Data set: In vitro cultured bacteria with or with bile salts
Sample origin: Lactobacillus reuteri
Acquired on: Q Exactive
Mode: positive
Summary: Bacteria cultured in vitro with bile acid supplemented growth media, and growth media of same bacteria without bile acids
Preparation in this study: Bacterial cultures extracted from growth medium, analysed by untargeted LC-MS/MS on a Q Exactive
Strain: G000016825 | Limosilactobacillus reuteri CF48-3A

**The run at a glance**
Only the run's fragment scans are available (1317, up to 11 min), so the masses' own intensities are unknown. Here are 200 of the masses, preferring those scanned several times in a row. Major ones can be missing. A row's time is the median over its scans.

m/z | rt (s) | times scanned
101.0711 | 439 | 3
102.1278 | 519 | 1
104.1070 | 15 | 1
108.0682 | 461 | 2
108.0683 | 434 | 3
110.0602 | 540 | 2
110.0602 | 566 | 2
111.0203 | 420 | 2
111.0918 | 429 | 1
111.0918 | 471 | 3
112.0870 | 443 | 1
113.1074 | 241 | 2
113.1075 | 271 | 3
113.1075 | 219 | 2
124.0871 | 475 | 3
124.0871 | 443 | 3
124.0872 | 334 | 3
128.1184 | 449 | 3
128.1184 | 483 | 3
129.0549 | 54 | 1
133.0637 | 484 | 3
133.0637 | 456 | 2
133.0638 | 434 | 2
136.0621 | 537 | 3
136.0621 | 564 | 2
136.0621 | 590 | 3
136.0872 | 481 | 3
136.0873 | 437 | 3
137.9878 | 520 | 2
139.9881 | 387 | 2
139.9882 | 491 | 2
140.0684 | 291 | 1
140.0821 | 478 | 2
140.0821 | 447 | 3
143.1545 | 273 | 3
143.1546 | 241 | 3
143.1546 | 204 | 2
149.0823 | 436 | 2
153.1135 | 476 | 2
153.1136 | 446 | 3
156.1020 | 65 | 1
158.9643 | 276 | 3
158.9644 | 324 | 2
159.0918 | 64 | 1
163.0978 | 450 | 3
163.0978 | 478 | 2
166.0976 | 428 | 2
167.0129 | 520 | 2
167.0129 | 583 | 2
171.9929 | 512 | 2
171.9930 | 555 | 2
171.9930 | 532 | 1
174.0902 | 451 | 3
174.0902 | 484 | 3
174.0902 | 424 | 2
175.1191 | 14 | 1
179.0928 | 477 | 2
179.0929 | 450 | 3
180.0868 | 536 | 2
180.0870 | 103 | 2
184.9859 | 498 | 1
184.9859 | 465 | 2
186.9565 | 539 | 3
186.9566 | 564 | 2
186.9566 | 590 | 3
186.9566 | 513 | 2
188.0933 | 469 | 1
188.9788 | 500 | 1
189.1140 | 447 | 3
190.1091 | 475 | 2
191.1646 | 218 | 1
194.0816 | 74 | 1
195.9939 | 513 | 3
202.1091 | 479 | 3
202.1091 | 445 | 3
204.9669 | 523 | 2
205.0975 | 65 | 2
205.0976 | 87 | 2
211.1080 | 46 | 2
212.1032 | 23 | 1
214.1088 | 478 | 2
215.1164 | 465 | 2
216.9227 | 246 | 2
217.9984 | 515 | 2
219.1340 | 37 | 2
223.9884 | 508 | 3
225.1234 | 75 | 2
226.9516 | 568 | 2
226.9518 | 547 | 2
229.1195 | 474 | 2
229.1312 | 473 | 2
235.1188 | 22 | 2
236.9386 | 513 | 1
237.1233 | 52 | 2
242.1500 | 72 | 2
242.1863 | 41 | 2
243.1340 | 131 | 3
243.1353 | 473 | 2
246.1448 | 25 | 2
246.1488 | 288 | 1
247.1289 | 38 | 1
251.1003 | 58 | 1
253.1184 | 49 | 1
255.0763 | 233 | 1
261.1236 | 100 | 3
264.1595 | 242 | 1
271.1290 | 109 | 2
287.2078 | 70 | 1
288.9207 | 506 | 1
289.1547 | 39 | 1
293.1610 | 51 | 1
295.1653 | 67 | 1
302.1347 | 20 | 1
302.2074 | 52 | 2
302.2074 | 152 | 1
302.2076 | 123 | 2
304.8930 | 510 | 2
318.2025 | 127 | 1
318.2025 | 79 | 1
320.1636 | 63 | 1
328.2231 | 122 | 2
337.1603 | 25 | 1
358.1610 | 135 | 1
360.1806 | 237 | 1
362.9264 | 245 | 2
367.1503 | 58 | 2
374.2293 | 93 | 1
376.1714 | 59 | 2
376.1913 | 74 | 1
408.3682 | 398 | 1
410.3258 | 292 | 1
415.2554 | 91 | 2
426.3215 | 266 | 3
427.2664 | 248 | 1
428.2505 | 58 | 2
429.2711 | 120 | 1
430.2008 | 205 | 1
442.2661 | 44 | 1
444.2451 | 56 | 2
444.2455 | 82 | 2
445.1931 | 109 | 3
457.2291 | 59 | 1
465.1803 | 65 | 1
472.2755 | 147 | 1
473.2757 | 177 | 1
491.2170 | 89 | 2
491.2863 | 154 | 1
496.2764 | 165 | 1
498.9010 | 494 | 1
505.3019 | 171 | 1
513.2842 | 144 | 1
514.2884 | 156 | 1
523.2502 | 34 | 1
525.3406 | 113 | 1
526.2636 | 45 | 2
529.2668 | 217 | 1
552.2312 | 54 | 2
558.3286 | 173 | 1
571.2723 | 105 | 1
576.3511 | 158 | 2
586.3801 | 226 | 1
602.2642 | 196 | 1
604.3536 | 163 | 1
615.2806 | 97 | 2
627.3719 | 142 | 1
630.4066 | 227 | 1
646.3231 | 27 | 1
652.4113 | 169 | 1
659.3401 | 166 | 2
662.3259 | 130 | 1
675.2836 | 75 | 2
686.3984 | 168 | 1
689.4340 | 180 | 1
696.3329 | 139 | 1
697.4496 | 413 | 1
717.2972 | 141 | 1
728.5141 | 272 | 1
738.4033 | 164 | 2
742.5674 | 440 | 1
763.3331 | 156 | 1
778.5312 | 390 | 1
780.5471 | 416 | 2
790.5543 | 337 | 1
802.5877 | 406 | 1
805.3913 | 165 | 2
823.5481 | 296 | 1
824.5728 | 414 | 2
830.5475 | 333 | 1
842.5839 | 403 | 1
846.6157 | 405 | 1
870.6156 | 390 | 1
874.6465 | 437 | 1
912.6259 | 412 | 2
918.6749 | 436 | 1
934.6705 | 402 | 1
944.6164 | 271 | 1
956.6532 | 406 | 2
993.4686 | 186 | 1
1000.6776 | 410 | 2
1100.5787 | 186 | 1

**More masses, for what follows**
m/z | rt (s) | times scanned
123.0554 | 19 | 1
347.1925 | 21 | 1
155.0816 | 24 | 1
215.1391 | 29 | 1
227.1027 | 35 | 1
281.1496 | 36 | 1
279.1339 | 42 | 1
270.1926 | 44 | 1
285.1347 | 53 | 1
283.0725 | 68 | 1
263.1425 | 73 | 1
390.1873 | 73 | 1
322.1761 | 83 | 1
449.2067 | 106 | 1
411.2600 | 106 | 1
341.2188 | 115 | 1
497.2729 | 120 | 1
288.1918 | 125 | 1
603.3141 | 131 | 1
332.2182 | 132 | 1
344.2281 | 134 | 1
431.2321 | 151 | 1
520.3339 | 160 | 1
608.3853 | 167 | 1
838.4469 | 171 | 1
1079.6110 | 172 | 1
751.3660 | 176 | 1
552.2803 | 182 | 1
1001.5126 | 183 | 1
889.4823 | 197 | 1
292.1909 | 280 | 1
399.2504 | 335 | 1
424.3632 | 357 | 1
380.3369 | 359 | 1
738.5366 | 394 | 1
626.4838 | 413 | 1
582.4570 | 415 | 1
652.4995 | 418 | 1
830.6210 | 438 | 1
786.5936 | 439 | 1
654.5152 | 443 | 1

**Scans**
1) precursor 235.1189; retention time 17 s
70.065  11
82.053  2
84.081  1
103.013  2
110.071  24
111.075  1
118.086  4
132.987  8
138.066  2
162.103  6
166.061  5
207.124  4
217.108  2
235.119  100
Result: Likely Cyclo(his-pro), O=C1C(Cc2cnc[nH]2)N=C(O)C2CCCN12 (C11H14N4O2, [M+H]+). Class: Carboxylic acids and derivatives.
Assigned peaks: 70.065 = C4H8N+ pyrrolinium (proline/pyrrolidine immonium) | 84.081 = C5H10N+ | 110.071 = C5H8N3+ histidine immonium | 118.086 = C5H12NO2+ | 138.066 = C6H8N3O+ (loss of C5H7NO) | 162.103 = C9H12N3+ (loss of C2H3NO2) | 166.061 = C7H8N3O2+ (loss of C4H7N) | 207.124 = C10H15N4O+ (loss of CO) | 217.108 = C11H13N4O+ (loss of H2O) | 235.119 = C11H15N4O2+ (precursor)
Ranked candidates for C11H14N4O2 [M+H]+: 0.83 Cyclo(his-pro), O=C1C(Cc2cnc[nH]2)N=C(O)C2CCCN12 | 0.17 none of these

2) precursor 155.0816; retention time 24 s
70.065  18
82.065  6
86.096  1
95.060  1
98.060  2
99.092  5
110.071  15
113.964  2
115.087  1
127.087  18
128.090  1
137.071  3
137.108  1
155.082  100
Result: [M+H]+ of C7H10N2O2; probably Cyclo-prolylglycine, O=C1NCC(=O)N2CCCC12 or a near isomer. Class: Carboxylic acids and derivatives.
Assigned peaks: 70.065 = C4H8N+ (loss of C3H3NO2) | 82.065 = C5H8N+ (loss of C2H3NO2) | 95.060 = C5H7N2+ (loss of C2H4O2) | 98.060 = C5H8NO+ (loss of C2H3NO) | 99.092 = C5H11N2+ (loss of C2O2) | 127.087 = C6H11N2O+ (loss of CO) | 137.071 = C7H9N2O+ (loss of H2O) | 155.082 = C7H11N2O2+ (precursor)

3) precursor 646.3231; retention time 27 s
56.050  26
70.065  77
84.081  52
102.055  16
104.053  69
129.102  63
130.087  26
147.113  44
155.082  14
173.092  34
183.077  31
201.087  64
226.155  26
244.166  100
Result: Tentatively CSCCC(NC(=O)C(C)NC(=O)C(N)CCC(=O)O)C(=O)NC(C)C(=O)N1CCCC1C(=O)NC(CCCCN)C(=O)O or a related isomer (C27H47N7O9S, [M+H]+). Class: Polypeptides.
Assigned peaks: 56.050 = C3H6N+ | 70.065 = C4H8N+ | 84.081 = C5H10N+ | 102.055 = C4H8NO2+ | 104.053 = C4H10NS+ | 129.102 = C6H13N2O+ | 130.087 = C6H12NO2+ | 147.113 = C6H15N2O2+ | 155.082 = C7H11N2O2+ | 173.092 = C7H13N2O3+ | 183.077 = C8H11N2O3+ | 201.087 = C8H13N2O4+ | 226.155 = C11H20N3O2+ | 244.166 = C11H22N3O3+

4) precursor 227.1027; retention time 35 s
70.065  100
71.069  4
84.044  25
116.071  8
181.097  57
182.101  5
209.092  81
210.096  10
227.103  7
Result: Tentatively Cyclo(Pro-Glu), O=C(O)CCC1NC(=O)C2CCCN2C1=O or a related isomer (C10H14N2O4, [M+H]+). Class: Carboxylic acids and derivatives.
Assigned peaks: 70.065 = C4H8N+ | 84.044 = C4H6NO+ | 116.071 = C5H10NO2+ | 181.097 = C9H13N2O2+ (loss of CH2O2) | 209.092 = C10H13N2O3+ (loss of H2O) | 227.103 = C10H15N2O4+ (precursor)

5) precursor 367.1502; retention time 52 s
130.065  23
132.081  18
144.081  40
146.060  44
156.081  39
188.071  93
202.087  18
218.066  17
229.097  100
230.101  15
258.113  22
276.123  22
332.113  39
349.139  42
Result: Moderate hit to 1-beta-D-Glucopyranosyl-L-tryptophan, c1cccc2c(CC(N)C(=O)O)cn(C3OC(CO)C(O)C(O)C3O)c12; C17H22N2O7 as [M+H]+. The formula is firmer than the structure. Compound class: Nucleosides, nucleotides, and analogues > Nucleoside and nucleotide analogues.
Assigned peaks: 130.065 = C9H8N+ | 132.081 = C9H10N+ | 144.081 = C10H10N+ | 146.060 = C9H8NO+ | 156.081 = C11H10N+ | 188.071 = C11H10NO2+ | 202.087 = C12H12NO2+ | 218.066 = C8H12NO6+ | 229.097 = C13H13N2O2+ | 258.113 = C15H16NO3+ | 276.123 = C15H18NO4+ (loss of C2H5NO3) | 332.113 = C17H18NO6+ (loss of H2O + NH3)

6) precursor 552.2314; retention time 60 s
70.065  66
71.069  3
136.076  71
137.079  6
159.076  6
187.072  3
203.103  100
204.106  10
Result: Tentatively CC(NC(=O)C(N)CC(=O)O)C(=O)NC(Cc1ccc(O)cc1)C(=O)N1CCCC1C(=O)NC(CO)C(=O)O or a related isomer (C24H33N5O10, [M+H]+). Class: Polypeptides.
Assigned peaks: 70.065 = C4H8N+ | 136.076 = C8H10NO+ | 159.076 = C6H11N2O3+ | 203.103 = C8H15N2O4+
Ranked candidates for C24H33N5O10 [M+H]+: 0.24 CC(NC(=O)C(N)CC(=O)O)C(=O)NC(Cc1ccc(O)cc1)C(=O)N1CCCC1C(=O)NC(CO)C(=O)O | 0.03 NCC(=O)NC(CCC(=O)O)C(=O)NC(Cc1ccc(O)cc1)C(=O)N1CCCC1C(=O)NC(CO)C(=O)O (in silico) | 0.73 none of these

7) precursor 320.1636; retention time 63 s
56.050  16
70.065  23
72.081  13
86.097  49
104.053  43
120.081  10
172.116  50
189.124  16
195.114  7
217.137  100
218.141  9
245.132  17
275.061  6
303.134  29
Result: Tentatively Met-Leu-Gly, CSCCC(N)C(=O)NC(CC(C)C)C(=O)NCC(=O)O or a related isomer (C13H25N3O4S, [M+H]+). Class: Carboxylic acids and derivatives.
Assigned peaks: 56.050 = C3H6N+ | 70.065 = C4H8N+ | 72.081 = C4H10N+ | 86.097 = C5H12N+ | 104.053 = C4H10NS+ | 120.081 = C8H10N+ | 172.116 = C9H18NS+ | 189.124 = C8H17N2O3+ | 195.114 = C10H15N2O2+ | 217.137 = C10H21N2OS+ | 245.132 = C11H21N2O2S+ (loss of C2H5NO2)
Ranked candidates for C13H25N3O4S [M+H]+: 0.18 Met-Leu-Gly, CSCCC(N)C(=O)NC(CC(C)C)C(=O)NCC(=O)O | 0.11 Met-Ile-Gly, CCC(C)C(NC(=O)C(N)CCSC)C(=O)NCC(=O)O | 0.71 none of these

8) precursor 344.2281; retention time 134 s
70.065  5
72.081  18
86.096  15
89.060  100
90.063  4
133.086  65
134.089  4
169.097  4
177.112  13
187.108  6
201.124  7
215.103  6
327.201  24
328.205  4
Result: Best structure, with high confidence: heptaethylene glycol, OCCOCCOCCOCCOCCOCCOCCO (C14H30O8, [M+NH4]+). Class: Organooxygen compounds.
Assigned peaks: 89.060 = C4H9O2+ | 133.086 = C6H13O3+ | 177.112 = C8H17O4+ | 327.201 = C14H31O8+ (loss of NH3)
Ranked candidates for C14H30O8 [M+NH4]+: 0.94 heptaethylene glycol, OCCOCCOCCOCCOCCOCCOCCO | 0.06 none of these

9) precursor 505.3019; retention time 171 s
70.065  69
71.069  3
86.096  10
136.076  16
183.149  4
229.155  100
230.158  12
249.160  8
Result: Tentatively CCC(C)C(NC(=O)C1CCCN1C(=O)C(NC(=O)C(N)Cc1ccc(O)cc1)C(C)CC)C(=O)O or a related isomer (C26H40N4O6, [M+H]+).
Assigned peaks: 70.065 = C4H8N+ | 86.096 = C5H12N+ | 136.076 = C8H10NO+ | 183.149 = C10H19N2O+ | 229.155 = C11H21N2O3+ | 249.160 = C14H21N2O2+

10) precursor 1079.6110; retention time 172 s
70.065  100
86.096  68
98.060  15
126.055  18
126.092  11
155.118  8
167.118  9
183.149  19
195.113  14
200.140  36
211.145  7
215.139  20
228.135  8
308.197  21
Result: Tentatively CCC(C)C(NC(=O)C(N)CC(N)=O)C(=O)N1CCCC1C(=O)N1CCCC1C(=O)NC(CC(C)C)C(=O)NC(C(=O)NC(CCC(N)=O)C(=O)NC(C(=O)N1CCCC1C(=O)NC(C(=O)O)C(C)C)C(C)O)C(C)O or a related isomer (C49H82N12O15, [M+H]+).
Assigned peaks: 70.065 = C4H8N+ | 86.096 = C5H12N+ | 98.060 = C5H8NO+ | 126.055 = C6H8NO2+ | 126.092 = C7H12NO+ | 155.118 = C8H15N2O+ | 167.118 = C9H15N2O+ | 183.149 = C10H19N2O+ | 195.113 = C10H15N2O2+ | 200.140 = C9H18N3O2+ | 211.145 = C11H19N2O2+ | 215.139 = C10H19N2O3+ | 228.135 = C10H18N3O3+ | 308.197 = C16H26N3O3+
Ranked candidates for C49H82N12O15 [M+H]+: 0.25 CCC(C)C(NC(=O)C(N)CC(N)=O)C(=O)N1CCCC1C(=O)N1CCCC1C(=O)NC(CC(C)C)C(=O)NC(C(=O)NC(CCC(N)=O)C(=O)NC(C(=O)N1CCCC1C(=O)NC(C(=O)O)C(C)C)C(C)O)C(C)O | 0.75 none of these

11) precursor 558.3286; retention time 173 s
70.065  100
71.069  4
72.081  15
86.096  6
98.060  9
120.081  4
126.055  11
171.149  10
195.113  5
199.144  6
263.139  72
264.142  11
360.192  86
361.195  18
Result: [M+H]+ of C29H43N5O6; probably CC(C)C(N)C(=O)NC(C(=O)N1CCCC1C(=O)N1CCCC1C(=O)NC(Cc1ccccc1)C(=O)O)C(C)C or a near isomer. Class: Polypeptides.
Assigned peaks: 70.065 = C4H8N+ | 72.081 = C4H10N+ | 86.096 = C5H12N+ | 98.060 = C5H8NO+ | 126.055 = C6H8NO2+ | 171.149 = C9H19N2O+ | 195.113 = C10H15N2O2+ | 199.144 = C10H19N2O2+ | 263.139 = C14H19N2O3+ | 360.192 = C19H26N3O4+

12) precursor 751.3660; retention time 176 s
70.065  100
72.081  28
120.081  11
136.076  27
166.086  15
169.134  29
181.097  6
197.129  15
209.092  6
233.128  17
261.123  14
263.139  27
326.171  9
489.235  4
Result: Tentatively CC(C)C(NC(=O)C1CCCN1C(=O)C(N)Cc1ccc(O)cc1)C(=O)NC(CCC(=O)O)C(=O)N1CCCC1C(=O)NC(Cc1ccccc1)C(=O)O or a related isomer (C38H50N6O10, [M+H]+). Class: Carboxylic acids and derivatives.
Assigned peaks: 70.065 = C4H8N+ | 72.081 = C4H10N+ | 120.081 = C8H10N+ | 136.076 = C8H10NO+ | 166.086 = C9H12NO2+ | 169.134 = C9H17N2O+ | 181.097 = C9H13N2O2+ | 197.129 = C10H17N2O2+ | 209.092 = C10H13N2O3+ | 233.128 = C13H17N2O2+ | 261.123 = C14H17N2O3+ | 263.139 = C14H19N2O3+ | 326.171 = C15H24N3O5+ | 489.235 = C24H33N4O7+

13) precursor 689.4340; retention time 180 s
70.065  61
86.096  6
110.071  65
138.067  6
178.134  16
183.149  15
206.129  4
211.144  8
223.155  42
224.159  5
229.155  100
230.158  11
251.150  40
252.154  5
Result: Tentatively CC(C)CC(NC(=O)C1CCCN1C(=O)C(CC(C)C)NC(=O)C1CCCN1C(=O)C(CC(C)C)NC(=O)C(N)Cc1cnc[nH]1)C(=O)O or a related isomer (C34H56N8O7, [M+H]+).
Assigned peaks: 70.065 = C4H8N+ | 86.096 = C5H12N+ | 110.071 = C5H8N3+ | 138.067 = C6H8N3O+ | 178.134 = C10H16N3+ | 183.149 = C10H19N2O+ | 206.129 = C11H16N3O+ | 211.144 = C11H19N2O2+ | 223.155 = C11H19N4O+ | 229.155 = C11H21N2O3+
Ranked candidates for C34H56N8O7 [M+H]+: 0.31 CC(C)CC(NC(=O)C1CCCN1C(=O)C(CC(C)C)NC(=O)C1CCCN1C(=O)C(CC(C)C)NC(=O)C(N)Cc1cnc[nH]1)C(=O)O | 0.04 CC(C)CC(N)C(=O)NC(Cc1cnc[nH]1)C(=O)NC(CC(C)C)C(=O)N1CCCC1C(=O)NC(CC(C)C)C(=O)N1CCCC1C(=O)O | 0.65 none of these

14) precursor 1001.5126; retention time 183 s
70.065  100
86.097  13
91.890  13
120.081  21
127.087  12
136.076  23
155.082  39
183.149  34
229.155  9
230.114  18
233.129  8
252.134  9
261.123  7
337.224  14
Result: Tentatively CCC(C)C(NC(=O)C1CCCN1C(=O)CNC(=O)C1CCCN1C(=O)C(Cc1ccccc1)NC(=O)C1CCCN1C(=O)C(N)Cc1ccc(O)cc1)C(=O)N1CCCC1C(=O)NC(CC(N)=O)C(=O)O or a related isomer (C50H68N10O12, [M+H]+).
Assigned peaks: 70.065 = C4H8N+ | 86.097 = C5H12N+ | 120.081 = C8H10N+ | 127.087 = C6H11N2O+ | 136.076 = C8H10NO+ | 155.082 = C7H11N2O2+ | 183.149 = C10H19N2O+ | 229.155 = C11H21N2O3+ | 230.114 = C9H16N3O4+ | 233.129 = C13H17N2O2+ | 252.134 = C12H18N3O3+ | 261.123 = C14H17N2O3+ | 337.224 = C17H29N4O3+
Ranked candidates for C50H68N10O12 [M+H]+: 0.41 CCC(C)C(NC(=O)C1CCCN1C(=O)CNC(=O)C1CCCN1C(=O)C(Cc1ccccc1)NC(=O)C1CCCN1C(=O)C(N)Cc1ccc(O)cc1)C(=O)N1CCCC1C(=O)NC(CC(N)=O)C(=O)O | 0.59 none of these

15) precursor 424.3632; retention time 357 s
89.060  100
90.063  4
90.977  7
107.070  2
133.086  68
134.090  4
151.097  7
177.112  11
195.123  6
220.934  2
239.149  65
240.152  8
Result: [M+NH4]+ of C22H46O6; probably Laureth-5, CCCCCCCCCCCCOCCOCCOCCOCCOCCO or a near isomer. Class: Organooxygen compounds.
Assigned peaks: 151.097 = C6H15O4+ | 195.123 = C8H19O5+ | 239.149 = C10H23O6+
Ranked candidates for C22H46O6 [M+NH4]+: 0.49 Laureth-5, CCCCCCCCCCCCOCCOCCOCCOCCOCCO | 0.17 CCCCCCCCCCC(C)OCCOCCOCCOCCOCCO | 0.09 CCCCCCCCCC(CC)OCCOCCOCCOCCOCCO | 0.04 CCCCCCCC(CCCC)OCCOCCOCCOCCOCCO | 0.21 none of these

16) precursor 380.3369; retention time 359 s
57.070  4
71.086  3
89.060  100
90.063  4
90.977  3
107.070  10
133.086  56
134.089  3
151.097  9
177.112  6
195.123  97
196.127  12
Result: Tentatively 3,6,9,12-Tetraoxatetracosan-1-ol, CCCCCCCCCCCCOCCOCCOCCOCCO or a related isomer (C20H42O5, [M+NH4]+). Class: Organooxygen compounds.
Assigned peaks: 107.070 = C4H11O3+ | 151.097 = C6H15O4+ | 195.123 = C8H19O5+

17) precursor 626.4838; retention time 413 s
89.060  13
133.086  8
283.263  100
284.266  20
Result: [M+NH4]+ of C32H64O10; probably CCCCCCCCCCCCCCCC(=O)OCCOCCOCCOCCOCCOCCOCCOCCO or a near isomer. Class: Fatty Acyls.
Assigned peaks: 89.060 = C4H9O2+ | 133.086 = C6H13O3+ | 283.263 = C18H35O2+

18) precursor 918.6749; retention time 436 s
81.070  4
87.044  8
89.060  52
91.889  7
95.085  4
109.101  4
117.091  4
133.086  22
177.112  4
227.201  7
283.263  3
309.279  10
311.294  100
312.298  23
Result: Tentatively CCCCCCCCCCCCCCCCCC(=O)OCCOCCOCCOCCOCCOCCOCCOCCOCCOCCOCCOCCOCCOCCO or a related isomer (C46H92O16, [M+NH4]+). Class: Fatty Acyls.
Assigned peaks: 81.070 = C6H9+ | 87.044 = C4H7O2+ | 89.060 = C4H9O2+ | 133.086 = C6H13O3+ | 227.201 = C14H27O2+ | 309.279 = C20H37O2+ | 311.294 = C20H39O2+

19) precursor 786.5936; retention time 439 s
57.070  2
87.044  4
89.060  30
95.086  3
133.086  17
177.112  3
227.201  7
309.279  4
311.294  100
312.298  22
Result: Tentatively CCCCCCCCCCCCCCCCCC(=O)OCCOCCOCCOCCOCCOCCOCCOCCOCCOCCOCCO or a related isomer (C40H80O13, [M+NH4]+). Class: Fatty Acyls.
Assigned peaks: 89.060 = C4H9O2+ | 133.086 = C6H13O3+ | 227.201 = C14H27O2+ | 309.279 = C20H37O2+ | 311.294 = C20H39O2+

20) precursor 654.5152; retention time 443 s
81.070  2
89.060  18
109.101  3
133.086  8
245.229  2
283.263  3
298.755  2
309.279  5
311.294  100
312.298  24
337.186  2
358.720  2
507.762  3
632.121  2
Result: [M+NH4]+ of C34H68O10; probably CCCCCCCCCCCCCCCCCC(=O)OCCOCCOCCOCCOCCOCCOCCOCCO or a near isomer. Class: Fatty Acyls.
Assigned peaks: 309.279 = C20H37O2+ | 311.294 = C20H39O2+

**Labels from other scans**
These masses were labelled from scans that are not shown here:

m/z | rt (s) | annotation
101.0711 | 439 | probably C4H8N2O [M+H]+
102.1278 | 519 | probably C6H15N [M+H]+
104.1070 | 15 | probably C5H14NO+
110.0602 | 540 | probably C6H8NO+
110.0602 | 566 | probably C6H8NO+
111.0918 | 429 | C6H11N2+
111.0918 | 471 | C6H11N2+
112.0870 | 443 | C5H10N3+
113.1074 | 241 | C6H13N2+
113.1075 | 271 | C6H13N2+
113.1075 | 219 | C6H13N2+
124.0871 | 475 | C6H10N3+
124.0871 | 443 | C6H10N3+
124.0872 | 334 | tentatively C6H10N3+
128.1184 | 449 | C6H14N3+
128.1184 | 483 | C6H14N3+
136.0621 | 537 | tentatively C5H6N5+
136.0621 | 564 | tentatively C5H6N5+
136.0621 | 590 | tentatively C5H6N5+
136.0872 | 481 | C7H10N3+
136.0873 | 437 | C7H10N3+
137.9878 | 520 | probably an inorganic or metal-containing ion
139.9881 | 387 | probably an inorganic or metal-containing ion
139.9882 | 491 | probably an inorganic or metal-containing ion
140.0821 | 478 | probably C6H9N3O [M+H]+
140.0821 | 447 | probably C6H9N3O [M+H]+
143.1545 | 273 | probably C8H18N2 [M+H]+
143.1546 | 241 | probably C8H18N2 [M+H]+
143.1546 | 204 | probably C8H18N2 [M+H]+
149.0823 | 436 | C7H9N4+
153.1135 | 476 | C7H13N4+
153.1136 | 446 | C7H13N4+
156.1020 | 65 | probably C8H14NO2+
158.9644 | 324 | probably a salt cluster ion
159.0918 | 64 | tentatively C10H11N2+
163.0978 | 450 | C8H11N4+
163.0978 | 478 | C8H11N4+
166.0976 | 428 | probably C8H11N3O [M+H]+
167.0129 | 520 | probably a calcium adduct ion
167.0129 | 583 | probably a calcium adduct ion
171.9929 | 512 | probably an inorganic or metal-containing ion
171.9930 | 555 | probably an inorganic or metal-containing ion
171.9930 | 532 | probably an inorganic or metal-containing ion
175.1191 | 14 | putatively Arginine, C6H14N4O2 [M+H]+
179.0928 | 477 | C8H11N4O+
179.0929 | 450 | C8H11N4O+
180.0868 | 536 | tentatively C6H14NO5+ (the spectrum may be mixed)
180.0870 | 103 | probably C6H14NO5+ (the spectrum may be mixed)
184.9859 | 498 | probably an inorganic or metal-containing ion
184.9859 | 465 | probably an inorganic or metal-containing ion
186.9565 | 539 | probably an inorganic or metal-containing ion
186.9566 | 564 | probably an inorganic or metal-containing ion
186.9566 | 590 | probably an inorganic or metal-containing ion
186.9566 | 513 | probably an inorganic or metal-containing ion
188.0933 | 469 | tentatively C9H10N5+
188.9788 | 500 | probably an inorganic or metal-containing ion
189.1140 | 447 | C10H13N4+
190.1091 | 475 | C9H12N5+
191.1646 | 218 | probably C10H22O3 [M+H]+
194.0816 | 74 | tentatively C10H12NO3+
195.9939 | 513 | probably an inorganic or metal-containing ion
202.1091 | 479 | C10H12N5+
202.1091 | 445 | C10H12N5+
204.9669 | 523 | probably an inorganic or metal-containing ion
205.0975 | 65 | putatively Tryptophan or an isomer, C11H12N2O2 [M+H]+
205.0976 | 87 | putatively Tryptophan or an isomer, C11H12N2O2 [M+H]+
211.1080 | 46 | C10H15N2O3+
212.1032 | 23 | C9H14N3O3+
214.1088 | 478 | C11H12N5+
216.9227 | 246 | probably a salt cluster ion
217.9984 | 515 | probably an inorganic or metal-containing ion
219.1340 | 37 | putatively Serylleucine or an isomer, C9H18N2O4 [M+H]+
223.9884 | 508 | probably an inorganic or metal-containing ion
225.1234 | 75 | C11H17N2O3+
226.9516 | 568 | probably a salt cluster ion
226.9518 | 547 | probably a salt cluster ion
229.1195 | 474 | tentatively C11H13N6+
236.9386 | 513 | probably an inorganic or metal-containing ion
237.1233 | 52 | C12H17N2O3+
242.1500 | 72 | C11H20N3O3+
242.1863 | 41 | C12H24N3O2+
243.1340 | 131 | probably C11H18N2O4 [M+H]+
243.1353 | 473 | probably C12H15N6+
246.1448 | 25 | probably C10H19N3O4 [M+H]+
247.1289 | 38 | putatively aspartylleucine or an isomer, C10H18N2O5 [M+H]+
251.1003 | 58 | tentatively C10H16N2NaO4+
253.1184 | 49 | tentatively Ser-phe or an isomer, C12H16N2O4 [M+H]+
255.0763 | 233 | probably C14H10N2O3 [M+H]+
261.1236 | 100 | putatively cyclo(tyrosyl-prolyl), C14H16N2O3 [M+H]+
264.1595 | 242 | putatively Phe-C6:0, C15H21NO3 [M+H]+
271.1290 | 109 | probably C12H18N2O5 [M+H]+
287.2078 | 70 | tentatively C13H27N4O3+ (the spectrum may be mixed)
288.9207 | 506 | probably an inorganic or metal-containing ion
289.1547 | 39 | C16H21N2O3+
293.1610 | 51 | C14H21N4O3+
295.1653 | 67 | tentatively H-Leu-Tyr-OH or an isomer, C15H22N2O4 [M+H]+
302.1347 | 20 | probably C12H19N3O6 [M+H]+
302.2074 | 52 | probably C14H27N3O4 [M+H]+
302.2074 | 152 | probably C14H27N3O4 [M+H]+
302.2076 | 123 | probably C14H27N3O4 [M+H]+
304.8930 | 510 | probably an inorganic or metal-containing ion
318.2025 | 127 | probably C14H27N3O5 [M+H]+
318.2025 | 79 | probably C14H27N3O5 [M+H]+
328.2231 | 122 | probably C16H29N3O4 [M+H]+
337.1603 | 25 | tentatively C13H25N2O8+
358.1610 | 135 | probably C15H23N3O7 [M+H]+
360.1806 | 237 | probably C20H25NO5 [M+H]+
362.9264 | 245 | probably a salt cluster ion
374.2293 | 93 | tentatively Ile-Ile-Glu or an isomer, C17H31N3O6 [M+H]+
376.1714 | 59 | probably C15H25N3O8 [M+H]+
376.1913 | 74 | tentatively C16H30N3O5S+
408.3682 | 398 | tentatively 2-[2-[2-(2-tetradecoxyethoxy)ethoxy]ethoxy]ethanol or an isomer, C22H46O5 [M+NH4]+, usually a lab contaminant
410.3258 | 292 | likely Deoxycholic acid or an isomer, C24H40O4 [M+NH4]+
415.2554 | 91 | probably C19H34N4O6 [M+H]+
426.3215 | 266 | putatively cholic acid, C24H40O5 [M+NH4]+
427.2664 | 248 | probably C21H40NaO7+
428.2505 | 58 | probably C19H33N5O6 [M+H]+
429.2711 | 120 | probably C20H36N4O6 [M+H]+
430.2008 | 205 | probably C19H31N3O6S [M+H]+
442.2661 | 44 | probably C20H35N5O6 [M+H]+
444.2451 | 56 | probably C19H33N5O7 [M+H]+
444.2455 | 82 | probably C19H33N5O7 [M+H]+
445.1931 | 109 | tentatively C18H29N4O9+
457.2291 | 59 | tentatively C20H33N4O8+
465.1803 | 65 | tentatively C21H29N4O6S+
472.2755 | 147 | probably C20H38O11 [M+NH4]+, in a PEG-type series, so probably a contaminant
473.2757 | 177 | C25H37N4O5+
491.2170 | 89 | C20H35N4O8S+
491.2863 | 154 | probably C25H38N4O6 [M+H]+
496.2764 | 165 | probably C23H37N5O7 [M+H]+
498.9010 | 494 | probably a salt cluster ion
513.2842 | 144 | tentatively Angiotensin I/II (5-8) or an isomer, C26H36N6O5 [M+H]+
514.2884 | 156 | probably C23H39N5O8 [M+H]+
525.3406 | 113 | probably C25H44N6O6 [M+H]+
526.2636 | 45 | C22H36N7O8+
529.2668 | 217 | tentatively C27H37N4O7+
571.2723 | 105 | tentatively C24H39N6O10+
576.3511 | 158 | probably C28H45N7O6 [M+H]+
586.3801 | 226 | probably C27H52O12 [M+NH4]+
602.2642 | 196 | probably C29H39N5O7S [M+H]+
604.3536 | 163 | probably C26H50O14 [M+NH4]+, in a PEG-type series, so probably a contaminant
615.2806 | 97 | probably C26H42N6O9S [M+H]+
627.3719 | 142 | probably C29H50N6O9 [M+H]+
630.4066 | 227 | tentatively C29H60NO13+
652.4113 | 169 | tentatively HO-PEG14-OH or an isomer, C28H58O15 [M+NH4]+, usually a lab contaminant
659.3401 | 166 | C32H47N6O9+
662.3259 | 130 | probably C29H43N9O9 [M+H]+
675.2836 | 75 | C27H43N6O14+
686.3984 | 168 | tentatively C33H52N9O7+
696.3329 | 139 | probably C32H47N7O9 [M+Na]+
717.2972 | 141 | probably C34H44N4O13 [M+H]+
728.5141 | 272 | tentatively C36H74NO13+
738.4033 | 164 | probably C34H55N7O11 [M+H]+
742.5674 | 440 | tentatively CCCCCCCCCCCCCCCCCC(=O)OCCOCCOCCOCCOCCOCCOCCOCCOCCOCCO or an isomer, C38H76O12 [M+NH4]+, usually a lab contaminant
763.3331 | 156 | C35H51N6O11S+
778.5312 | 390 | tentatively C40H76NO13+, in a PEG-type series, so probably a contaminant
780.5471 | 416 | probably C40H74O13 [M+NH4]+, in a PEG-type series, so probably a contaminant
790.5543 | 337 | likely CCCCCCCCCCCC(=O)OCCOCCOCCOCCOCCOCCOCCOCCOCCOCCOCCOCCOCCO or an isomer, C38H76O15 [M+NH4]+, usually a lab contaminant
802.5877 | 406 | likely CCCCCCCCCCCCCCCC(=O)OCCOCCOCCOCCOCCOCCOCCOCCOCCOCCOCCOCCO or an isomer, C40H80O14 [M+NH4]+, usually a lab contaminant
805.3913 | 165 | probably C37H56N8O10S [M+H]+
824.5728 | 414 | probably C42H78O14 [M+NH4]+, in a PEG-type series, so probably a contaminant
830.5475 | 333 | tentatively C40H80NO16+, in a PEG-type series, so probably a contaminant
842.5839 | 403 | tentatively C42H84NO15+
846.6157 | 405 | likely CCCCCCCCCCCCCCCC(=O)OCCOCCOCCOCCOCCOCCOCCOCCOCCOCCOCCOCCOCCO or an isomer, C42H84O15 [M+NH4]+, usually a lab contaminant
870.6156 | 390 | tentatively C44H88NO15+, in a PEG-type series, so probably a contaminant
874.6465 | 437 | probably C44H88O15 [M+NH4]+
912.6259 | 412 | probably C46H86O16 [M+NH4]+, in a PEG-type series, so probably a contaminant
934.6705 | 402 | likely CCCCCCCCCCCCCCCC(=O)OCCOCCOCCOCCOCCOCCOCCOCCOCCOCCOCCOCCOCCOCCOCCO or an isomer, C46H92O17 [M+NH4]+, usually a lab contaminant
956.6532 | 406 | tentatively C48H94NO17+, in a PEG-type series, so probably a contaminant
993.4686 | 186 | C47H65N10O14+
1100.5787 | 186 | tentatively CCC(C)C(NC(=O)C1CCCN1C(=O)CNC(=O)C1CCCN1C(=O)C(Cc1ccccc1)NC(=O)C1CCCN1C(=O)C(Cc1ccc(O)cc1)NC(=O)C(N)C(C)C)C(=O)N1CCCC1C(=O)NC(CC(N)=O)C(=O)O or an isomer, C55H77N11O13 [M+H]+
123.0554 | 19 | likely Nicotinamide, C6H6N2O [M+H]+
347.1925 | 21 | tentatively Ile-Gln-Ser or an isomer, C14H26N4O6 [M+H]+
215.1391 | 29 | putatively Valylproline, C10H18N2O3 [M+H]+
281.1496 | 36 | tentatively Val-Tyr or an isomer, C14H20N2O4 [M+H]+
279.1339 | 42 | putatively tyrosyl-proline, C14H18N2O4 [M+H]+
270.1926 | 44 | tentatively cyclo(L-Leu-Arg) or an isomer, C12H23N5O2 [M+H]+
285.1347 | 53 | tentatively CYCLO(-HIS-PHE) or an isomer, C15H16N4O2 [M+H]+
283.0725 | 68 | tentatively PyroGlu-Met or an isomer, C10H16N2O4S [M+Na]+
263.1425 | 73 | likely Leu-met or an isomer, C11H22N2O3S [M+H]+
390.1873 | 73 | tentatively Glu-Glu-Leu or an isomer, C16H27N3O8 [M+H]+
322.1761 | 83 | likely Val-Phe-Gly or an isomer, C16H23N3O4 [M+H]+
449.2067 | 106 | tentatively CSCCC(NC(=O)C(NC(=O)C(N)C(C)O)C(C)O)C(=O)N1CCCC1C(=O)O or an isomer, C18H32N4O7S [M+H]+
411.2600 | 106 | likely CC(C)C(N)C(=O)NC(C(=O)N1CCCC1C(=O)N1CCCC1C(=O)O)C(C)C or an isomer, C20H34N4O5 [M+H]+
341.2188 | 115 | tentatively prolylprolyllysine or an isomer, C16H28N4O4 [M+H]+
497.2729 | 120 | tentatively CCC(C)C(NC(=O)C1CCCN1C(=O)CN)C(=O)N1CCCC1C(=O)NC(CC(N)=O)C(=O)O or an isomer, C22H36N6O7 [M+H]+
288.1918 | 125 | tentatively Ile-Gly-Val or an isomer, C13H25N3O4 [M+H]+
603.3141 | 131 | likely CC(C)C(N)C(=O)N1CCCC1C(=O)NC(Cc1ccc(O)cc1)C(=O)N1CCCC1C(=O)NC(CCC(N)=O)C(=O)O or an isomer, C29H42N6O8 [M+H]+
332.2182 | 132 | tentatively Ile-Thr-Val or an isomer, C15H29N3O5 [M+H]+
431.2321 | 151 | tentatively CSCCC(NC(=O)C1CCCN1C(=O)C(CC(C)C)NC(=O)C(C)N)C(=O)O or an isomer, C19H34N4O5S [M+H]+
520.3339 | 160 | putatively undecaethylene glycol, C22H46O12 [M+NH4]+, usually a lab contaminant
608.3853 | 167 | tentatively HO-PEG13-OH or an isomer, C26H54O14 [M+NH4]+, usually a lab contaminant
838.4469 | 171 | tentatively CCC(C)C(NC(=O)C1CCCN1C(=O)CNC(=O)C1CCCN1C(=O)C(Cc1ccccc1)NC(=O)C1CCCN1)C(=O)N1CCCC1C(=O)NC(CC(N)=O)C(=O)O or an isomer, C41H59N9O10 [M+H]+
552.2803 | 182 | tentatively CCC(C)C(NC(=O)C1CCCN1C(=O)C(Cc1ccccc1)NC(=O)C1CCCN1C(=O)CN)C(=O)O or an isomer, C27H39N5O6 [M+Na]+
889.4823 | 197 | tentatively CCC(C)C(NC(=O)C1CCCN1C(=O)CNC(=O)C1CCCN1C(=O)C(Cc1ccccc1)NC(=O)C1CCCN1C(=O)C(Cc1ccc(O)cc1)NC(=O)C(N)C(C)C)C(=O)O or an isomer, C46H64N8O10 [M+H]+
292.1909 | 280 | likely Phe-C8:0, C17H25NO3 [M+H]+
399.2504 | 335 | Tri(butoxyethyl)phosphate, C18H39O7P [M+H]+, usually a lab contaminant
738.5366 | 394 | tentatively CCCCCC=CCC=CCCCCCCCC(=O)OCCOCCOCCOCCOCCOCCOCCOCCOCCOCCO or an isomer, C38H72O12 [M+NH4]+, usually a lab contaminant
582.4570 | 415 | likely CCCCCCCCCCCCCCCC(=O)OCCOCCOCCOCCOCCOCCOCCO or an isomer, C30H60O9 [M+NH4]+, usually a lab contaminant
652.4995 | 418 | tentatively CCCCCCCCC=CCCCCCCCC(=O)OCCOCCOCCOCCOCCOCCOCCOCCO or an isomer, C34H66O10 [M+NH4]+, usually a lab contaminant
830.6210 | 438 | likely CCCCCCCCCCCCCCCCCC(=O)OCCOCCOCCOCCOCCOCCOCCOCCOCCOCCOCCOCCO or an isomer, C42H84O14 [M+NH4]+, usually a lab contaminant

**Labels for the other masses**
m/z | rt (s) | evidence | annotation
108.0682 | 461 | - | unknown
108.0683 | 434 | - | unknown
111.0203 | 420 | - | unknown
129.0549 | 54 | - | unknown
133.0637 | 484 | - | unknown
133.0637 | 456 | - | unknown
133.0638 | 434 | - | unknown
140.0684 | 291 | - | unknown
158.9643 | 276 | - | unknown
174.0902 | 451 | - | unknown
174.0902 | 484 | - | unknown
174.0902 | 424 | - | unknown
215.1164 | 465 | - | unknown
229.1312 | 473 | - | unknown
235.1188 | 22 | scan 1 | likely Cyclo(his-pro), C11H14N4O2 [M+H]+
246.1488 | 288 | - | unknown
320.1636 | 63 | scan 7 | tentatively Met-Leu-Gly or an isomer, C13H25N3O4S [M+H]+
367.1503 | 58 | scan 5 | tentatively 1-beta-D-Glucopyranosyl-L-tryptophan or an isomer, C17H22N2O7 [M+H]+
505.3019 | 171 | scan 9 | tentatively CCC(C)C(NC(=O)C1CCCN1C(=O)C(NC(=O)C(N)Cc1ccc(O)cc1)C(C)CC)C(=O)O or an isomer, C26H40N4O6 [M+H]+
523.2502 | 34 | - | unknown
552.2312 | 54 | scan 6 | tentatively CC(NC(=O)C(N)CC(=O)O)C(=O)NC(Cc1ccc(O)cc1)C(=O)N1CCCC1C(=O)NC(CO)C(=O)O or an isomer, C24H33N5O10 [M+H]+
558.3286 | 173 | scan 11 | likely CC(C)C(N)C(=O)NC(C(=O)N1CCCC1C(=O)N1CCCC1C(=O)NC(Cc1ccccc1)C(=O)O)C(C)C or an isomer, C29H43N5O6 [M+H]+
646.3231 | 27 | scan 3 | tentatively CSCCC(NC(=O)C(C)NC(=O)C(N)CCC(=O)O)C(=O)NC(C)C(=O)N1CCCC1C(=O)NC(CCCCN)C(=O)O or an isomer, C27H47N7O9S [M+H]+
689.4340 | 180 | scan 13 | tentatively CC(C)CC(NC(=O)C1CCCN1C(=O)C(CC(C)C)NC(=O)C1CCCN1C(=O)C(CC(C)C)NC(=O)C(N)Cc1cnc[nH]1)C(=O)O or an isomer, C34H56N8O7 [M+H]+
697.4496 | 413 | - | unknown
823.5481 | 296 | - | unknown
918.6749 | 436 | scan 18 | tentatively CCCCCCCCCCCCCCCCCC(=O)OCCOCCOCCOCCOCCOCCOCCOCCOCCOCCOCCOCCOCCOCCO or an isomer, C46H92O16 [M+NH4]+, usually a lab contaminant
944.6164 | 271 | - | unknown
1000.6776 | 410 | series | probably a PEG-type polymer or detergent, one of a series with steps of C2H4O
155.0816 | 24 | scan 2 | likely Cyclo-prolylglycine or an isomer, C7H10N2O2 [M+H]+
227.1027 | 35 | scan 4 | tentatively Cyclo(Pro-Glu) or an isomer, C10H14N2O4 [M+H]+
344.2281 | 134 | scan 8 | heptaethylene glycol, C14H30O8 [M+NH4]+, usually a lab contaminant
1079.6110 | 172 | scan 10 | tentatively CCC(C)C(NC(=O)C(N)CC(N)=O)C(=O)N1CCCC1C(=O)N1CCCC1C(=O)NC(CC(C)C)C(=O)NC(C(=O)NC(CCC(N)=O)C(=O)NC(C(=O)N1CCCC1C(=O)NC(C(=O)O)C(C)C)C(C)O)C(C)O or an isomer, C49H82N12O15 [M+H]+
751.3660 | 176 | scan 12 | tentatively CC(C)C(NC(=O)C1CCCN1C(=O)C(N)Cc1ccc(O)cc1)C(=O)NC(CCC(=O)O)C(=O)N1CCCC1C(=O)NC(Cc1ccccc1)C(=O)O or an isomer, C38H50N6O10 [M+H]+
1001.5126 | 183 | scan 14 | tentatively CCC(C)C(NC(=O)C1CCCN1C(=O)CNC(=O)C1CCCN1C(=O)C(Cc1ccccc1)NC(=O)C1CCCN1C(=O)C(N)Cc1ccc(O)cc1)C(=O)N1CCCC1C(=O)NC(CC(N)=O)C(=O)O or an isomer, C50H68N10O12 [M+H]+
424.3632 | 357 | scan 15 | likely Laureth-5 or an isomer, C22H46O6 [M+NH4]+, usually a lab contaminant
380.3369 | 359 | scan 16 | tentatively 3,6,9,12-Tetraoxatetracosan-1-ol or an isomer, C20H42O5 [M+NH4]+, usually a lab contaminant
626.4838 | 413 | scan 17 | likely CCCCCCCCCCCCCCCC(=O)OCCOCCOCCOCCOCCOCCOCCOCCO or an isomer, C32H64O10 [M+NH4]+, usually a lab contaminant
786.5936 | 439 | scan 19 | tentatively CCCCCCCCCCCCCCCCCC(=O)OCCOCCOCCOCCOCCOCCOCCOCCOCCOCCOCCO or an isomer, C40H80O13 [M+NH4]+, usually a lab contaminant
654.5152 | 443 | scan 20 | likely CCCCCCCCCCCCCCCCCC(=O)OCCOCCOCCOCCOCCOCCOCCOCCO or an isomer, C34H68O10 [M+NH4]+, usually a lab contaminant

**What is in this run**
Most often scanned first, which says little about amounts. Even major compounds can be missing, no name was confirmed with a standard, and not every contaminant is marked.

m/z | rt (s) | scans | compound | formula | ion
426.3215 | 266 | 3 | putatively cholic acid | C24H40O5 | [M+NH4]+
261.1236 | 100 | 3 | putatively cyclo(tyrosyl-prolyl) | C14H16N2O3 | [M+H]+
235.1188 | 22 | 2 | likely Cyclo(his-pro) | C11H14N4O2 | [M+H]+
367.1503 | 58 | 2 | tentatively 1-beta-D-Glucopyranosyl-L-tryptophan or an isomer | C17H22N2O7 | [M+H]+
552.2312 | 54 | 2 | tentatively CC(NC(=O)C(N)CC(=O)O)C(=O)NC(Cc1ccc(O)cc1)C(=O)N1CCCC1C(=O)NC(CO)C(=O)O or an isomer | C24H33N5O10 | [M+H]+
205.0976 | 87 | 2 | putatively Tryptophan or an isomer | C11H12N2O2 | [M+H]+
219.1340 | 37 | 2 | putatively Serylleucine or an isomer | C9H18N2O4 | [M+H]+
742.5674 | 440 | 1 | tentatively CCCCCCCCCCCCCCCCCC(=O)OCCOCCOCCOCCOCCOCCOCCOCCOCCOCCO or an isomer, usually a lab contaminant | C38H76O12 | [M+NH4]+
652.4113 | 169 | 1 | tentatively HO-PEG14-OH or an isomer, usually a lab contaminant | C28H58O15 | [M+NH4]+
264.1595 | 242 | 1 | putatively Phe-C6:0 | C15H21NO3 | [M+H]+
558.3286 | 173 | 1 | likely CC(C)C(N)C(=O)NC(C(=O)N1CCCC1C(=O)N1CCCC1C(=O)NC(Cc1ccccc1)C(=O)O)C(C)C or an isomer | C29H43N5O6 | [M+H]+
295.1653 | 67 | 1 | tentatively H-Leu-Tyr-OH or an isomer | C15H22N2O4 | [M+H]+
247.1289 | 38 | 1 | putatively aspartylleucine or an isomer | C10H18N2O5 | [M+H]+
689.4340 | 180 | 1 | tentatively CC(C)CC(NC(=O)C1CCCN1C(=O)C(CC(C)C)NC(=O)C1CCCN1C(=O)C(CC(C)C)NC(=O)C(N)Cc1cnc[nH]1)C(=O)O or an isomer | C34H56N8O7 | [M+H]+
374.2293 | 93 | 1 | tentatively Ile-Ile-Glu or an isomer | C17H31N3O6 | [M+H]+
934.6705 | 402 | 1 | likely CCCCCCCCCCCCCCCC(=O)OCCOCCOCCOCCOCCOCCOCCOCCOCCOCCOCCOCCOCCOCCOCCO or an isomer, usually a lab contaminant | C46H92O17 | [M+NH4]+
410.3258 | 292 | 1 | likely Deoxycholic acid or an isomer | C24H40O4 | [M+NH4]+
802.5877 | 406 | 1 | likely CCCCCCCCCCCCCCCC(=O)OCCOCCOCCOCCOCCOCCOCCOCCOCCOCCOCCOCCO or an isomer, usually a lab contaminant | C40H80O14 | [M+NH4]+
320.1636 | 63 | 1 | tentatively Met-Leu-Gly or an isomer | C13H25N3O4S | [M+H]+
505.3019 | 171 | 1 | tentatively CCC(C)C(NC(=O)C1CCCN1C(=O)C(NC(=O)C(N)Cc1ccc(O)cc1)C(C)CC)C(=O)O or an isomer | C26H40N4O6 | [M+H]+
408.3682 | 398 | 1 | tentatively 2-[2-[2-(2-tetradecoxyethoxy)ethoxy]ethoxy]ethanol or an isomer, usually a lab contaminant | C22H46O5 | [M+NH4]+
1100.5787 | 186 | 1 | tentatively CCC(C)C(NC(=O)C1CCCN1C(=O)CNC(=O)C1CCCN1C(=O)C(Cc1ccccc1)NC(=O)C1CCCN1C(=O)C(Cc1ccc(O)cc1)NC(=O)C(N)C(C)C)C(=O)N1CCCC1C(=O)NC(CC(N)=O)C(=O)O or an isomer | C55H77N11O13 | [M+H]+
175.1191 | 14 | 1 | putatively Arginine | C6H14N4O2 | [M+H]+
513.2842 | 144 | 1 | tentatively Angiotensin I/II (5-8) or an isomer | C26H36N6O5 | [M+H]+
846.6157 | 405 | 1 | likely CCCCCCCCCCCCCCCC(=O)OCCOCCOCCOCCOCCOCCOCCOCCOCCOCCOCCOCCOCCO or an isomer, usually a lab contaminant | C42H84O15 | [M+NH4]+
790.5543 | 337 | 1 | likely CCCCCCCCCCCC(=O)OCCOCCOCCOCCOCCOCCOCCOCCOCCOCCOCCOCCOCCO or an isomer, usually a lab contaminant | C38H76O15 | [M+NH4]+
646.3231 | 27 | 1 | tentatively CSCCC(NC(=O)C(C)NC(=O)C(N)CCC(=O)O)C(=O)NC(C)C(=O)N1CCCC1C(=O)NC(CCCCN)C(=O)O or an isomer | C27H47N7O9S | [M+H]+
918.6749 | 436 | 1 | tentatively CCCCCCCCCCCCCCCCCC(=O)OCCOCCOCCOCCOCCOCCOCCOCCOCCOCCOCCOCCOCCOCCO or an isomer, usually a lab contaminant | C46H92O16 | [M+NH4]+
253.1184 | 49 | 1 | tentatively Ser-phe or an isomer | C12H16N2O4 | [M+H]+
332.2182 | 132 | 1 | tentatively Ile-Thr-Val or an isomer | C15H29N3O5 | [M+H]+
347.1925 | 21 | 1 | tentatively Ile-Gln-Ser or an isomer | C14H26N4O6 | [M+H]+
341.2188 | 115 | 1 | tentatively prolylprolyllysine or an isomer | C16H28N4O4 | [M+H]+
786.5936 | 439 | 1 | tentatively CCCCCCCCCCCCCCCCCC(=O)OCCOCCOCCOCCOCCOCCOCCOCCOCCOCCOCCO or an isomer, usually a lab contaminant | C40H80O13 | [M+NH4]+
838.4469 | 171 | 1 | tentatively CCC(C)C(NC(=O)C1CCCN1C(=O)CNC(=O)C1CCCN1C(=O)C(Cc1ccccc1)NC(=O)C1CCCN1)C(=O)N1CCCC1C(=O)NC(CC(N)=O)C(=O)O or an isomer | C41H59N9O10 | [M+H]+
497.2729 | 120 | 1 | tentatively CCC(C)C(NC(=O)C1CCCN1C(=O)CN)C(=O)N1CCCC1C(=O)NC(CC(N)=O)C(=O)O or an isomer | C22H36N6O7 | [M+H]+
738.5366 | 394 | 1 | tentatively CCCCCC=CCC=CCCCCCCCC(=O)OCCOCCOCCOCCOCCOCCOCCOCCOCCOCCO or an isomer, usually a lab contaminant | C38H72O12 | [M+NH4]+
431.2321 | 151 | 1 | tentatively CSCCC(NC(=O)C1CCCN1C(=O)C(CC(C)C)NC(=O)C(C)N)C(=O)O or an isomer | C19H34N4O5S | [M+H]+
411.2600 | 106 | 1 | likely CC(C)C(N)C(=O)NC(C(=O)N1CCCC1C(=O)N1CCCC1C(=O)O)C(C)C or an isomer | C20H34N4O5 | [M+H]+
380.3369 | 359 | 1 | tentatively 3,6,9,12-Tetraoxatetracosan-1-ol or an isomer, usually a lab contaminant | C20H42O5 | [M+NH4]+
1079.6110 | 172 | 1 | tentatively CCC(C)C(NC(=O)C(N)CC(N)=O)C(=O)N1CCCC1C(=O)N1CCCC1C(=O)NC(CC(C)C)C(=O)NC(C(=O)NC(CCC(N)=O)C(=O)NC(C(=O)N1CCCC1C(=O)NC(C(=O)O)C(C)C)C(C)O)C(C)O or an isomer | C49H82N12O15 | [M+H]+
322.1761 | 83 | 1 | likely Val-Phe-Gly or an isomer | C16H23N3O4 | [M+H]+
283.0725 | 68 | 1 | tentatively PyroGlu-Met or an isomer | C10H16N2O4S | [M+Na]+
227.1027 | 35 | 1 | tentatively Cyclo(Pro-Glu) or an isomer | C10H14N2O4 | [M+H]+
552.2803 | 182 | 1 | tentatively CCC(C)C(NC(=O)C1CCCN1C(=O)C(Cc1ccccc1)NC(=O)C1CCCN1C(=O)CN)C(=O)O or an isomer | C27H39N5O6 | [M+Na]+
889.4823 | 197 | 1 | tentatively CCC(C)C(NC(=O)C1CCCN1C(=O)CNC(=O)C1CCCN1C(=O)C(Cc1ccccc1)NC(=O)C1CCCN1C(=O)C(Cc1ccc(O)cc1)NC(=O)C(N)C(C)C)C(=O)O or an isomer | C46H64N8O10 | [M+H]+
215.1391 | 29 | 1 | putatively Valylproline | C10H18N2O3 | [M+H]+
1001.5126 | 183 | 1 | tentatively CCC(C)C(NC(=O)C1CCCN1C(=O)CNC(=O)C1CCCN1C(=O)C(Cc1ccccc1)NC(=O)C1CCCN1C(=O)C(N)Cc1ccc(O)cc1)C(=O)N1CCCC1C(=O)NC(CC(N)=O)C(=O)O or an isomer | C50H68N10O12 | [M+H]+
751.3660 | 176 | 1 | tentatively CC(C)C(NC(=O)C1CCCN1C(=O)C(N)Cc1ccc(O)cc1)C(=O)NC(CCC(=O)O)C(=O)N1CCCC1C(=O)NC(Cc1ccccc1)C(=O)O or an isomer | C38H50N6O10 | [M+H]+
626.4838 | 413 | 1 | likely CCCCCCCCCCCCCCCC(=O)OCCOCCOCCOCCOCCOCCOCCOCCO or an isomer, usually a lab contaminant | C32H64O10 | [M+NH4]+
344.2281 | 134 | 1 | heptaethylene glycol, usually a lab contaminant | C14H30O8 | [M+NH4]+
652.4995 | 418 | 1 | tentatively CCCCCCCCC=CCCCCCCCC(=O)OCCOCCOCCOCCOCCOCCOCCOCCO or an isomer, usually a lab contaminant | C34H66O10 | [M+NH4]+
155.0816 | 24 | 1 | likely Cyclo-prolylglycine or an isomer | C7H10N2O2 | [M+H]+
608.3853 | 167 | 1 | tentatively HO-PEG13-OH or an isomer, usually a lab contaminant | C26H54O14 | [M+NH4]+
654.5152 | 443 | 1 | likely CCCCCCCCCCCCCCCCCC(=O)OCCOCCOCCOCCOCCOCCOCCOCCO or an isomer, usually a lab contaminant | C34H68O10 | [M+NH4]+
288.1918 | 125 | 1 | tentatively Ile-Gly-Val or an isomer | C13H25N3O4 | [M+H]+
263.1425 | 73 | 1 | likely Leu-met or an isomer | C11H22N2O3S | [M+H]+
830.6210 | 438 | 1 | likely CCCCCCCCCCCCCCCCCC(=O)OCCOCCOCCOCCOCCOCCOCCOCCOCCOCCOCCOCCO or an isomer, usually a lab contaminant | C42H84O14 | [M+NH4]+
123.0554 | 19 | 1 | likely Nicotinamide | C6H6N2O | [M+H]+
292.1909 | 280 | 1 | likely Phe-C8:0 | C17H25NO3 | [M+H]+
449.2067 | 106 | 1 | tentatively CSCCC(NC(=O)C(NC(=O)C(N)C(C)O)C(C)O)C(=O)N1CCCC1C(=O)O or an isomer | C18H32N4O7S | [M+H]+
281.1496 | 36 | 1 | tentatively Val-Tyr or an isomer | C14H20N2O4 | [M+H]+
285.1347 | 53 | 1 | tentatively CYCLO(-HIS-PHE) or an isomer | C15H16N4O2 | [M+H]+
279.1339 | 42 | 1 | putatively tyrosyl-proline | C14H18N2O4 | [M+H]+
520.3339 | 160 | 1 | putatively undecaethylene glycol, usually a lab contaminant | C22H46O12 | [M+NH4]+
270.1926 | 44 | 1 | tentatively cyclo(L-Leu-Arg) or an isomer | C12H23N5O2 | [M+H]+
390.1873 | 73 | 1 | tentatively Glu-Glu-Leu or an isomer | C16H27N3O8 | [M+H]+
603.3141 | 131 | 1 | likely CC(C)C(N)C(=O)N1CCCC1C(=O)NC(Cc1ccc(O)cc1)C(=O)N1CCCC1C(=O)NC(CCC(N)=O)C(=O)O or an isomer | C29H42N6O8 | [M+H]+
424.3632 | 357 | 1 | likely Laureth-5 or an isomer, usually a lab contaminant | C22H46O6 | [M+NH4]+
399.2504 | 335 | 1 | Tri(butoxyethyl)phosphate, usually a lab contaminant | C18H39O7P | [M+H]+
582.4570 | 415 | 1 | likely CCCCCCCCCCCCCCCC(=O)OCCOCCOCCOCCOCCOCCOCCO or an isomer, usually a lab contaminant | C30H60O9 | [M+NH4]+